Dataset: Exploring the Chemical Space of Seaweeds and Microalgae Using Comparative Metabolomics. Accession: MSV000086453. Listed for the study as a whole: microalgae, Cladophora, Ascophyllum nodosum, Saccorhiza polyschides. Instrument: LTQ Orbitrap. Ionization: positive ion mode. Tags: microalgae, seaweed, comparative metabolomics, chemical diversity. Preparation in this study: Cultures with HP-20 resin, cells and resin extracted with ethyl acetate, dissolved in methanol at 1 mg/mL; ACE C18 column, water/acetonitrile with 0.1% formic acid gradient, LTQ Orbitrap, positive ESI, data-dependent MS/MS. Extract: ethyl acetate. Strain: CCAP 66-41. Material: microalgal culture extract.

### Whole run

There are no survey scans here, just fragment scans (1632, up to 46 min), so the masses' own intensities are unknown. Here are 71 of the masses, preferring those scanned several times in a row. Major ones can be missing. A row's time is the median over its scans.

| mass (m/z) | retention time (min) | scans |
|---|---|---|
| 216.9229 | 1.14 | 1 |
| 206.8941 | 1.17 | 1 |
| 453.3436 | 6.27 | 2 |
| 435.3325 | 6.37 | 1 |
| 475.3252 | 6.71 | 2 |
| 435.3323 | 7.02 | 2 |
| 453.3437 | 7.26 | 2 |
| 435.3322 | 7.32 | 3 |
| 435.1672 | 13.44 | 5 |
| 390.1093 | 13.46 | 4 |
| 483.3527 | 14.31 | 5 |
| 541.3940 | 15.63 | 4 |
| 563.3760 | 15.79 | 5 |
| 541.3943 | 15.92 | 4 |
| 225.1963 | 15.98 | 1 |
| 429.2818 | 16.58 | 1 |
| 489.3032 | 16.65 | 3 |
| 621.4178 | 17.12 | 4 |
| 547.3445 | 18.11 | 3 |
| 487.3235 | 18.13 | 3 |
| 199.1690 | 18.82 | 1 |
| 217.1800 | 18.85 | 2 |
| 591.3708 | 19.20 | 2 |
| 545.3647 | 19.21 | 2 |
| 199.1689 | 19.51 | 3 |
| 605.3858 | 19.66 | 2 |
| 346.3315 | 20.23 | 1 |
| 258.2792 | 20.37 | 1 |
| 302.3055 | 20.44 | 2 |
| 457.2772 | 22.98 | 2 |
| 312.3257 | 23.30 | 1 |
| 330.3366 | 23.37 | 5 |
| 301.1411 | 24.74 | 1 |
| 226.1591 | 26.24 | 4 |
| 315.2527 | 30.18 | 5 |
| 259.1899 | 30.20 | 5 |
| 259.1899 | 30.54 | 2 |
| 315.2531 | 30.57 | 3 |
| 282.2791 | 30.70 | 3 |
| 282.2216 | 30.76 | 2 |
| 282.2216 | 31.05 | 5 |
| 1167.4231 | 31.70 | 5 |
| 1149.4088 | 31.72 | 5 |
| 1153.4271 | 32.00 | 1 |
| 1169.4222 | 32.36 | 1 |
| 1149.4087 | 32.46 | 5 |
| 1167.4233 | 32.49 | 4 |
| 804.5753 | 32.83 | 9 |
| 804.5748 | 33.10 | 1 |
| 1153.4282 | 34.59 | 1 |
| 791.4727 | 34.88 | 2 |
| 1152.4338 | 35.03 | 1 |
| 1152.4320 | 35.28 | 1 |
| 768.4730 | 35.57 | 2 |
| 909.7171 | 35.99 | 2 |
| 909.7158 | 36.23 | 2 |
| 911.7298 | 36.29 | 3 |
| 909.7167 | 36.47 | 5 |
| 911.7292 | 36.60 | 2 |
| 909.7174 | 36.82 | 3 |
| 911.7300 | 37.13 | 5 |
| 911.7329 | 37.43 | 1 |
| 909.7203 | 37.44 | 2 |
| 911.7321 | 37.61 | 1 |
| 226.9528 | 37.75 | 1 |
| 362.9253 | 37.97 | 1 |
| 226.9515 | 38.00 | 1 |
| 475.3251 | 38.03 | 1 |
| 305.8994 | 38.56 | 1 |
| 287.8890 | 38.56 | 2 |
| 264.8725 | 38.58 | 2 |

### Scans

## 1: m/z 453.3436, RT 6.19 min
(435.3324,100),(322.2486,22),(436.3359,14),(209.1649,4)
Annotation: [M+H]+ of C24H44N4O4; best candidate, uncertain: O=C1CCCCCNC(=O)CCCCCNC(=O)CCCCCNC(=O)CCCCCN1. Confidence 0.65.
Candidates for C24H44N4O4 [M+H]+, with the chance of each:
O=C1CCCCCNC(=O)CCCCCNC(=O)CCCCCNC(=O)CCCCCN1, p=65%
not listed, p=35%
Peak assignments:
209.1649 C12H21N2O+
322.2486 C18H32N3O2+ (loss of C6H13NO2)
435.3324 C24H43N4O3+ (loss of H2O)

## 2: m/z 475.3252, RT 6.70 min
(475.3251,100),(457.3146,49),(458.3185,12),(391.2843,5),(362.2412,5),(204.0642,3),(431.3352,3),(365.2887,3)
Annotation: C24H44N4NaO4+; most likely C24H44N4O4 as [M+Na]+. No structure assigned. Confidence 0.88.
Candidates for C24H44N4O4 [M+Na]+, with the chance of each:
O=C1CCCCCNC(=O)CCCCCNC(=O)CCCCCNC(=O)CCCCCN1, p=25%
CC(C)CC1NC(=O)C(CC(C)C)NC(=O)C(CC(C)C)NC(=O)C(CC(C)C)NC1=O, p=16%
O=C1CCCCC(=O)NCCCCCCNC(=O)CCCCC(=O)NCCCCCCN1, p=4%
not listed, p=55%
Peak assignments:
362.2412 C18H33N3NaO3+ (loss of C6H11NO)
365.2887 C18H38N4NaO2+ (loss of C6H6O2)
431.3352 C23H44N4NaO2+ (loss of CO2)
457.3146 C24H42N4NaO3+ (loss of H2O)
475.3251 precursor

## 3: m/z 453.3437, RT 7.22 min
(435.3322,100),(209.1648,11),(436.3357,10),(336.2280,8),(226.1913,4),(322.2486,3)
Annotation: [M+H]+ of C24H44N4O4; best candidate, uncertain: O=C1CCCCC(=O)NCCCCCCNC(=O)CCCCC(=O)NCCCCCCN1. Confidence 0.65. Likely class: Lactams.
Candidates for C24H44N4O4 [M+H]+, with the chance of each:
O=C1CCCCC(=O)NCCCCCCNC(=O)CCCCC(=O)NCCCCCCN1, p=65%
O=C1CCCCCNC(=O)CCCCCNC(=O)CCCCCNC(=O)CCCCCN1, p=8%
not listed, p=27%
Peak assignments:
209.1648 C12H21N2O+
226.1913 C12H24N3O+
336.2280 C18H30N3O3+ (loss of C6H15NO)
435.3322 C24H43N4O3+ (loss of H2O)

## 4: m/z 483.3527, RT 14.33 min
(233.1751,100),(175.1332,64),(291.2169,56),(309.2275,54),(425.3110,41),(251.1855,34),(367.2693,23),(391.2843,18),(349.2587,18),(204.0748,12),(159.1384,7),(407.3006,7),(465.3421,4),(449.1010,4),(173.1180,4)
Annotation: [M+H]+ of C24H50O9; best candidate, uncertain: PPG (8), CC(O)COC(C)COC(C)COC(C)COC(C)COC(C)COC(C)COC(C)CO. Confidence 0.65. Likely class: Organooxygen compounds.
Candidates for C24H50O9 [M+H]+, with the chance of each:
PPG (8), CC(O)COC(C)COC(C)COC(C)COC(C)COC(C)COC(C)COC(C)CO, p=65%
OCCCOCCCOCCCOCCCOCCCOCCCOCCCOCCCO, p=6%
not listed, p=29%
Peak assignments:
159.1384 C9H19O2+
175.1332 C9H19O3+
233.1751 C12H25O4+
251.1855 C12H27O5+
291.2169 C15H31O5+ (loss of C9H20O4)
309.2275 C15H33O6+ (loss of C9H18O3)
349.2587 C18H37O6+ (loss of C6H14O3)
367.2693 C18H39O7+ (loss of C6H12O2)
407.3006 C21H43O7+ (loss of C3H8O2)
425.3110 C21H45O8+ (loss of C3H6O)
465.3421 C24H49O8+ (loss of H2O)

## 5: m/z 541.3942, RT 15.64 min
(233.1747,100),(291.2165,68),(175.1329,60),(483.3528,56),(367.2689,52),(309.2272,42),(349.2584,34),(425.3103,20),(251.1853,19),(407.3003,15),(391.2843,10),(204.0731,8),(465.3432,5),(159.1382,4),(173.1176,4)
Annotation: Likely PPG (9), CC(O)COC(C)COC(C)COC(C)COC(C)COC(C)COC(C)COC(C)COC(C)CO (C27H56O10, [M+H]+). Confidence 0.74.
Candidates for C27H56O10 [M+H]+, with the chance of each:
PPG (9), CC(O)COC(C)COC(C)COC(C)COC(C)COC(C)COC(C)COC(C)COC(C)CO, p=74%
not listed, p=26%
Peak assignments:
159.1382 C9H19O2+
175.1329 C9H19O3+
233.1747 C12H25O4+
251.1853 C12H27O5+
291.2165 C15H31O5+
309.2272 C15H33O6+
349.2584 C18H37O6+ (loss of C9H20O4)
367.2689 C18H39O7+ (loss of C9H18O3)
407.3003 C21H43O7+ (loss of C6H14O3)
425.3103 C21H45O8+ (loss of C6H12O2)
465.3432 C24H49O8+ (loss of C3H8O2)
483.3528 C24H51O9+ (loss of C3H6O)

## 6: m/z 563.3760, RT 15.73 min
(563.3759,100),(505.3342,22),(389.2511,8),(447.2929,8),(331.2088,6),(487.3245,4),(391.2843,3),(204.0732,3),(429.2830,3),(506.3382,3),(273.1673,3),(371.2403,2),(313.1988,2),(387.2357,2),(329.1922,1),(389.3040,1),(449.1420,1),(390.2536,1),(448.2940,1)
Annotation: Tentatively PPG (9), CC(O)COC(C)COC(C)COC(C)COC(C)COC(C)COC(C)COC(C)COC(C)CO or a related isomer (C27H56O10, [M+Na]+). Confidence 0.61.
Candidates for C27H56O10 [M+Na]+, with the chance of each:
PPG (9), CC(O)COC(C)COC(C)COC(C)COC(C)COC(C)COC(C)COC(C)COC(C)CO, p=48%
not listed, p=52%
Peak assignments:
273.1673 C12H26NaO5+
313.1988 C15H30NaO5+
331.2088 C15H32NaO6+
371.2403 C18H36NaO6+ (loss of C9H20O4)
387.2357 C18H36NaO7+ (loss of C9H20O3)
389.2511 C18H38NaO7+ (loss of C9H18O3)
389.3040 C25H41O3+
391.2843 C24H39O4+
429.2830 C21H42NaO7+ (loss of C6H14O3)
447.2929 C21H44NaO8+ (loss of C6H12O2)
487.3245 C24H48NaO8+ (loss of C3H8O2)
505.3342 C24H50NaO9+ (loss of C3H6O)
563.3759 precursor

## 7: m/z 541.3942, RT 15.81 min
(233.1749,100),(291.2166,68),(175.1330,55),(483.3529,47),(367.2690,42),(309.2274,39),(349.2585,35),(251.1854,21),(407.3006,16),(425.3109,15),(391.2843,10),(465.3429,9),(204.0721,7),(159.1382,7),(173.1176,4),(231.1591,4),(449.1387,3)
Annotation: Likely PPG (9), CC(O)COC(C)COC(C)COC(C)COC(C)COC(C)COC(C)COC(C)COC(C)CO (C27H56O10, [M+H]+). Confidence 0.74.
Candidates for C27H56O10 [M+H]+, with the chance of each:
PPG (9), CC(O)COC(C)COC(C)COC(C)COC(C)COC(C)COC(C)COC(C)COC(C)CO, p=74%
not listed, p=26%
Peak assignments:
159.1382 C9H19O2+
175.1330 C9H19O3+
233.1749 C12H25O4+
251.1854 C12H27O5+
291.2166 C15H31O5+
309.2274 C15H33O6+
349.2585 C18H37O6+ (loss of C9H20O4)
367.2690 C18H39O7+ (loss of C9H18O3)
407.3006 C21H43O7+ (loss of C6H14O3)
425.3109 C21H45O8+ (loss of C6H12O2)
465.3429 C24H49O8+ (loss of C3H8O2)
483.3529 C24H51O9+ (loss of C3H6O)

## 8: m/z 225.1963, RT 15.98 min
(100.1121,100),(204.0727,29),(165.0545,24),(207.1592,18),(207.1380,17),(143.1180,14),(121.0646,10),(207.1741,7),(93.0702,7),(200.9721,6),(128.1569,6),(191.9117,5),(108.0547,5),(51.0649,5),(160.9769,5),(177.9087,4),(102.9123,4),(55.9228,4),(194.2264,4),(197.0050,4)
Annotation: Likely Dicyclohexylurea, O=C(NC1CCCCC1)NC1CCCCC1 (C13H24N2O, [M+H]+). Confidence 0.77.
Candidates for C13H24N2O [M+H]+, with the chance of each:
Dicyclohexylurea, O=C(NC1CCCCC1)NC1CCCCC1, p=77%
not listed, p=23%
Peak assignments:
93.0702 C7H9+ (loss of C6H16N2O)
100.1121 C6H14N+ (loss of C7H11NO)
121.0646 C8H9O+
143.1180 C7H15N2O+ (loss of C6H10)

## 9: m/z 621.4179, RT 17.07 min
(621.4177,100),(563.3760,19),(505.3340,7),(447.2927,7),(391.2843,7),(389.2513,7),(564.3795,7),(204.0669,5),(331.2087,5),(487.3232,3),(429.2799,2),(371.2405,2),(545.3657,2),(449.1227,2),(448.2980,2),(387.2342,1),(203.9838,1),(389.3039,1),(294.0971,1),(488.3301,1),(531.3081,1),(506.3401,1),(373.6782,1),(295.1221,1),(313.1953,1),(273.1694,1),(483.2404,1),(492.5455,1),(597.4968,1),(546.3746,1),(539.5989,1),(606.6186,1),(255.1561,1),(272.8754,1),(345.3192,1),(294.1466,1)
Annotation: Likely PPG (10), CC(O)COC(C)COC(C)COC(C)COC(C)COC(C)COC(C)COC(C)COC(C)COC(C)CO (C30H62O11, [M+Na]+). Confidence 0.73.
Candidates for C30H62O11 [M+Na]+, with the chance of each:
PPG (10), CC(O)COC(C)COC(C)COC(C)COC(C)COC(C)COC(C)COC(C)COC(C)COC(C)CO, p=73%
CC(O)COC(C)COC(C)COC(C)COC(C)COCC(C)OCC(C)OCC(C)OCC(C)OCC(C)O, p=5%
not listed, p=22%
Peak assignments:
255.1561 C12H24NaO4+
273.1694 C14H25O5+
331.2087 C15H32NaO6+
371.2405 C18H36NaO6+
387.2342 C18H36NaO7+
389.2513 C18H38NaO7+
447.2927 C21H44NaO8+ (loss of C9H18O3)
487.3232 C24H48NaO8+ (loss of C6H14O3)
505.3340 C24H50NaO9+ (loss of C6H12O2)
545.3657 C27H54NaO9+ (loss of C3H8O2)
563.3760 C27H56NaO10+ (loss of C3H6O)
621.4177 precursor

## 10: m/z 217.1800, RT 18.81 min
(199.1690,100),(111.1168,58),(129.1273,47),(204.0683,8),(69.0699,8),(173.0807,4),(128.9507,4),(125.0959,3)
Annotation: C12H25O3+; most likely C12H24O3 as [M+H]+. No structure assigned. Confidence 0.99.
Candidates for C12H24O3 [M+H]+, with the chance of each:
CC(C)C(=O)OCC(C)(C)C(O)C(C)C, p=10%
3-hydroxy-2,4,4-trimethylpentyl 2-methylpropanoate, CC(C)C(=O)OCC(C)C(O)C(C)(C)C, p=3%
not listed, p=87%
Peak assignments:
69.0699 C5H9+ (loss of C7H16O3)
111.1168 C8H15+ (loss of C4H10O3)
129.1273 C8H17O+ (loss of C4H8O2)
199.1690 C12H23O2+ (loss of H2O)

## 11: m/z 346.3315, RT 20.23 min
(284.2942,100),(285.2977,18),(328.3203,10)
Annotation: Tentatively 2-[2-(2-hydroxyethoxy)ethyl-tetradecylamino]ethanol, CCCCCCCCCCCCCCN(CCO)CCOCCO or a related isomer (C20H43NO3, [M+H]+). Confidence 0.63.
Peak assignments:
284.2942 C18H38NO+ (loss of C2H6O2)
328.3203 C20H42NO2+ (loss of H2O)

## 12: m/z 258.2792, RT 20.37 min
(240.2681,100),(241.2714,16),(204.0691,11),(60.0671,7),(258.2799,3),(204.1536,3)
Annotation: C16H36NO+; most likely C16H35NO as [M+H]+. No structure assigned. Confidence 0.98.
Peak assignments:
240.2681 C16H34N+ (loss of H2O)
258.2799 precursor

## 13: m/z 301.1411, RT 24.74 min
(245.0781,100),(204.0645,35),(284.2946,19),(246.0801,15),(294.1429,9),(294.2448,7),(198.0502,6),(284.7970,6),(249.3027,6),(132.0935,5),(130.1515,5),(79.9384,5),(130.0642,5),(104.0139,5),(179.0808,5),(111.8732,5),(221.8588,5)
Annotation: C16H22NaO4+; most likely C16H22O4 as [M+Na]+. No structure assigned. A better scan would help confirm this. Confidence 0.74.
Candidates for C16H22O4 [M+Na]+, with the chance of each:
Diisobutyl phthalate, CC(C)COC(=O)c1ccccc1C(=O)OCC(C)C, p=16%
not listed, p=84%
Peak assignments:
245.0781 C12H14NaO4+ (loss of C4H8)

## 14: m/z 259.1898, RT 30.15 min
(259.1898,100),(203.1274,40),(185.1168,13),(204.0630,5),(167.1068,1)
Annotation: C14H27O4+; most likely C14H26O4 as [M+H]+. No structure assigned. A better scan would help confirm this. Confidence 0.79.
Candidates for C14H26O4 [M+H]+, with the chance of each:
dibutyladipate, CCCCOC(=O)CCCCC(=O)OCCCC, p=8%
Diisobutyl adipate, CC(C)COC(=O)CCCCC(=O)OCC(C)C, p=4%
10-butoxy-10-oxodecanoic acid, CCCCOC(=O)CCCCCCCCC(=O)O (in silico), p=3%
not listed, p=85%
Peak assignments:
185.1168 C10H17O3+ (loss of C4H10O)
203.1274 C10H19O4+ (loss of C4H8)
259.1898 precursor

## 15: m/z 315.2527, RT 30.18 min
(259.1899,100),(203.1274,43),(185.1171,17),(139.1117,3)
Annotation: Likely Dibutyl sebacate, CCCCOC(=O)CCCCCCCCC(=O)OCCCC (C18H34O4, [M+H]+). Confidence 0.87.
Candidates for C18H34O4 [M+H]+, with the chance of each:
Dibutyl sebacate, CCCCOC(=O)CCCCCCCCC(=O)OCCCC, p=87%
not listed, p=13%
Peak assignments:
185.1171 C10H17O3+ (loss of C8H18O)
203.1274 C10H19O4+ (loss of C8H16)
259.1899 C14H27O4+ (loss of C4H8)

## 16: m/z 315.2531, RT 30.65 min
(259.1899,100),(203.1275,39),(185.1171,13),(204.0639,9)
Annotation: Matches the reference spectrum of Dibutyl sebacate. Formula C18H34O4, ion [M+H]+, structure C(CCC)OC(=O)CCCCCCCCC(=O)OCCCC.
Peak assignments:
185.1171 C10H17O3+ (loss of C8H18O)
203.1275 C10H19O4+ (loss of C8H16)
259.1899 C14H27O4+ (loss of C4H8)

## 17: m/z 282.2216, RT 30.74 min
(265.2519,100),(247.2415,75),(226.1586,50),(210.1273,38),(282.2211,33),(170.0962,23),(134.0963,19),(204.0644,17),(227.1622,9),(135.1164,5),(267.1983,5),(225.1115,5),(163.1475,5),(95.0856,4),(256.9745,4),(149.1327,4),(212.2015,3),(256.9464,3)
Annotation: C20H28N+; most likely C20H27N as [M+H]+. No structure assigned. Much of the strong signal is not assigned to this ion.

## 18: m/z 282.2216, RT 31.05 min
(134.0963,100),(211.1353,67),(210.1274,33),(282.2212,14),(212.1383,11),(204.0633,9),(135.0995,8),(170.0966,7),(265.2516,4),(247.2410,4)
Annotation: C20H28N+; most likely C20H27N as [M+H]+. No structure assigned. Confidence 0.98.
Candidates for C20H27N [M+H]+, with the chance of each:
N-phenyl-4-(2,4,4-trimethylpentan-2-yl)aniline, CC(C)(C)CC(C)(C)c1ccc(Nc2ccccc2)cc1, p=32%
DBDPA, CC(C)(C)c1ccc(Nc2ccc(C(C)(C)C)cc2)cc1, p=4%
not listed, p=64%
Peak assignments:
134.0963 C9H12N+ (loss of C11H16)
170.0966 C12H12N+ (loss of C8H16)
210.1274 C15H16N+ (loss of C5H12)
211.1353 C15H17N+•
282.2212 precursor

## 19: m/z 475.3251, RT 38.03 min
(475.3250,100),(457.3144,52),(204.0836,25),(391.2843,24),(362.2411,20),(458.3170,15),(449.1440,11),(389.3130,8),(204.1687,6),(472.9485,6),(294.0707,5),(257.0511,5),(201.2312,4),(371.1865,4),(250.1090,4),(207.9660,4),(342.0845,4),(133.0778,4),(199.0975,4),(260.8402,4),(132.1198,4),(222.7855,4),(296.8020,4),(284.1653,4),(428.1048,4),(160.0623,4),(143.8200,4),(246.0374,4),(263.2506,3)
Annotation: C24H44N4NaO4+; most likely C24H44N4O4 as [M+Na]+. No structure assigned. A better scan would help confirm this. Confidence 0.83.
Candidates for C24H44N4O4 [M+Na]+, with the chance of each:
O=C1CCCCCNC(=O)CCCCCNC(=O)CCCCCNC(=O)CCCCCN1, p=20%
CC(C)CC1NC(=O)C(CC(C)C)NC(=O)C(CC(C)C)NC(=O)C(CC(C)C)NC1=O, p=13%
O=C1CCCCC(=O)NCCCCCCNC(=O)CCCCC(=O)NCCCCCCN1, p=3%
not listed, p=64%
Peak assignments:
199.0975 C11H11N4+
362.2411 C18H33N3NaO3+ (loss of C6H11NO)
457.3144 C24H42N4NaO3+ (loss of H2O)
475.3250 precursor

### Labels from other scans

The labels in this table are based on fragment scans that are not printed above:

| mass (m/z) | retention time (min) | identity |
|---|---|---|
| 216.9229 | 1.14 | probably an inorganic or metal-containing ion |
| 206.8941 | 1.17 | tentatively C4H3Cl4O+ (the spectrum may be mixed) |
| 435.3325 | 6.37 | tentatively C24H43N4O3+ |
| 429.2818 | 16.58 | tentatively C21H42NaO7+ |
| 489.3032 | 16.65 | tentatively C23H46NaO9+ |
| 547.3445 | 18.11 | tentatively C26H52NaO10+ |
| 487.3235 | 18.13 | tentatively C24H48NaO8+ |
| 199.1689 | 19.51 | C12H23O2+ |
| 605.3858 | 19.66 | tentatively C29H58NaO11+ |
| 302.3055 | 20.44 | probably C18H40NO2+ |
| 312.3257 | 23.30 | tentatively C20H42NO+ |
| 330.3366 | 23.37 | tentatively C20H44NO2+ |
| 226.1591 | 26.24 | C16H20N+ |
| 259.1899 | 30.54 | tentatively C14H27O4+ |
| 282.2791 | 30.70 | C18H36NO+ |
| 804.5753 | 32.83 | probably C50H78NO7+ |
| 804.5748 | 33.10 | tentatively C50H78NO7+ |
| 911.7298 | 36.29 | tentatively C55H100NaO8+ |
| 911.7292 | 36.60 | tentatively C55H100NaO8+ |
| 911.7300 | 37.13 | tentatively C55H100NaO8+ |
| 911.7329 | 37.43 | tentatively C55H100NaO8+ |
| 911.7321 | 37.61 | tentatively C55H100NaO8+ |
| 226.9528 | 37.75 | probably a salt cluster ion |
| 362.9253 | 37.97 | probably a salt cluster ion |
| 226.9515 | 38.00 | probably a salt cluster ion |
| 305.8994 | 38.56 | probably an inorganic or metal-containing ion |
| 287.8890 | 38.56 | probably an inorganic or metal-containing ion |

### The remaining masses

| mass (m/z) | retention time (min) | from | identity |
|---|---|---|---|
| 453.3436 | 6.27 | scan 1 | tentatively O=C1CCCCCNC(=O)CCCCCNC(=O)CCCCCNC(=O)CCCCCN1, C24H44N4O4 [M+H]+, usually a lab contaminant |
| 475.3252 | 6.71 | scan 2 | probably C24H44N4O4 [M+Na]+ |
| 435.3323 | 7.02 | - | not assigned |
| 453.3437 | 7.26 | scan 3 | tentatively O=C1CCCCC(=O)NCCCCCCNC(=O)CCCCC(=O)NCCCCCCN1, C24H44N4O4 [M+H]+, usually a lab contaminant |
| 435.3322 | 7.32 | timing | probably [M+H-H2O]+ of the molecule that gives 453.3437 (tentatively O=C1CCCCC(=O)NCCCCCCNC(=O)CCCCC(=O)NCCCCCCN1), usually a lab contaminant |
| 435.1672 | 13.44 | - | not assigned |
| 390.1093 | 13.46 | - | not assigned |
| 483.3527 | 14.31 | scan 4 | tentatively PPG (8), C24H50O9 [M+H]+, usually a lab contaminant |
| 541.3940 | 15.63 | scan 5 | likely PPG (9), C27H56O10 [M+H]+, usually a lab contaminant |
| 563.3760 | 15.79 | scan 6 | tentatively PPG (9) or an isomer, C27H56O10 [M+Na]+, usually a lab contaminant |
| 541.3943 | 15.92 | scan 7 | likely PPG (9), C27H56O10 [M+H]+, usually a lab contaminant |
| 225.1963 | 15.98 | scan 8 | likely Dicyclohexylurea, C13H24N2O [M+H]+, usually a lab contaminant |
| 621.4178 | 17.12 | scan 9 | likely PPG (10), C30H62O11 [M+Na]+, usually a lab contaminant |
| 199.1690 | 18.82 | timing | probably [M+H-H2O]+ of the molecule that gives 217.1800 (C12H24O3) |
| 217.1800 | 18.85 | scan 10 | probably C12H24O3 [M+H]+ |
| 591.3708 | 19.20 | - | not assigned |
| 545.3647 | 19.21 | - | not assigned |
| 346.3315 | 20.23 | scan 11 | tentatively 2-[2-(2-hydroxyethoxy)ethyl-tetradecylamino]ethanol or an isomer, C20H43NO3 [M+H]+, usually a lab contaminant |
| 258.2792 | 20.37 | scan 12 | probably C16H35NO [M+H]+ |
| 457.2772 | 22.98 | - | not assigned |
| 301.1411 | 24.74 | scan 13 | probably C16H22O4 [M+Na]+ |
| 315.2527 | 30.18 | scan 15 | likely Dibutyl sebacate, C18H34O4 [M+H]+, usually a lab contaminant |
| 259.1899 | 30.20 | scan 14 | probably C14H26O4 [M+H]+ |
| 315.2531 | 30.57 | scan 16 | putatively Dibutyl sebacate, C18H34O4 [M+H]+, usually a lab contaminant |
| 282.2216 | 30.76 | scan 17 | probably C20H27N [M+H]+ (the spectrum may be mixed) |
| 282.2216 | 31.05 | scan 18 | probably C20H27N [M+H]+ |
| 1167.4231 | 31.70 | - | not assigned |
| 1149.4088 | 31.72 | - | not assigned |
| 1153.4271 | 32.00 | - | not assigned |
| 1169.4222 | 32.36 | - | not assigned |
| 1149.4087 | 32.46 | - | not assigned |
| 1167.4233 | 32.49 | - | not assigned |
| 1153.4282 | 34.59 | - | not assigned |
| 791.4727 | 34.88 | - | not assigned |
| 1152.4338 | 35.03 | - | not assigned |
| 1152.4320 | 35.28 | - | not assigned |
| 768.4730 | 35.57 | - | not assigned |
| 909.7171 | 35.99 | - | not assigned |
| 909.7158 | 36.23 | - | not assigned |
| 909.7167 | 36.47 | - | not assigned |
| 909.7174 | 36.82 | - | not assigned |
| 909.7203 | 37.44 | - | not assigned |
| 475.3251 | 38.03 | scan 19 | probably C24H44N4O4 [M+Na]+ |
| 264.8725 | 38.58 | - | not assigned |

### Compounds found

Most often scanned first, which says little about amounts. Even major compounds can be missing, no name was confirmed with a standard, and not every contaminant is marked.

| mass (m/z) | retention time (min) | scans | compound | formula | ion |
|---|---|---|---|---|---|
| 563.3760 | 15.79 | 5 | tentatively PPG (9) or an isomer, usually a lab contaminant | C27H56O10 | [M+Na]+ |
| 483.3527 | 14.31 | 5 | tentatively PPG (8), usually a lab contaminant | C24H50O9 | [M+H]+ |
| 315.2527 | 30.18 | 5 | likely Dibutyl sebacate, usually a lab contaminant | C18H34O4 | [M+H]+ |
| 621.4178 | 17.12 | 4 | likely PPG (10), usually a lab contaminant | C30H62O11 | [M+Na]+ |
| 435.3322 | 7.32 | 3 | tentatively O=C1CCCCC(=O)NCCCCCCNC(=O)CCCCC(=O)NCCCCCCN1, usually a lab contaminant | C24H44N4O4 | probably [M+H-H2O]+ |
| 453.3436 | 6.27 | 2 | tentatively O=C1CCCCCNC(=O)CCCCCNC(=O)CCCCCNC(=O)CCCCCN1, usually a lab contaminant | C24H44N4O4 | [M+H]+ |
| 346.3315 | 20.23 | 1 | tentatively 2-[2-(2-hydroxyethoxy)ethyl-tetradecylamino]ethanol or an isomer, usually a lab contaminant | C20H43NO3 | [M+H]+ |
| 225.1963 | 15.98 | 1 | likely Dicyclohexylurea, usually a lab contaminant | C13H24N2O | [M+H]+ |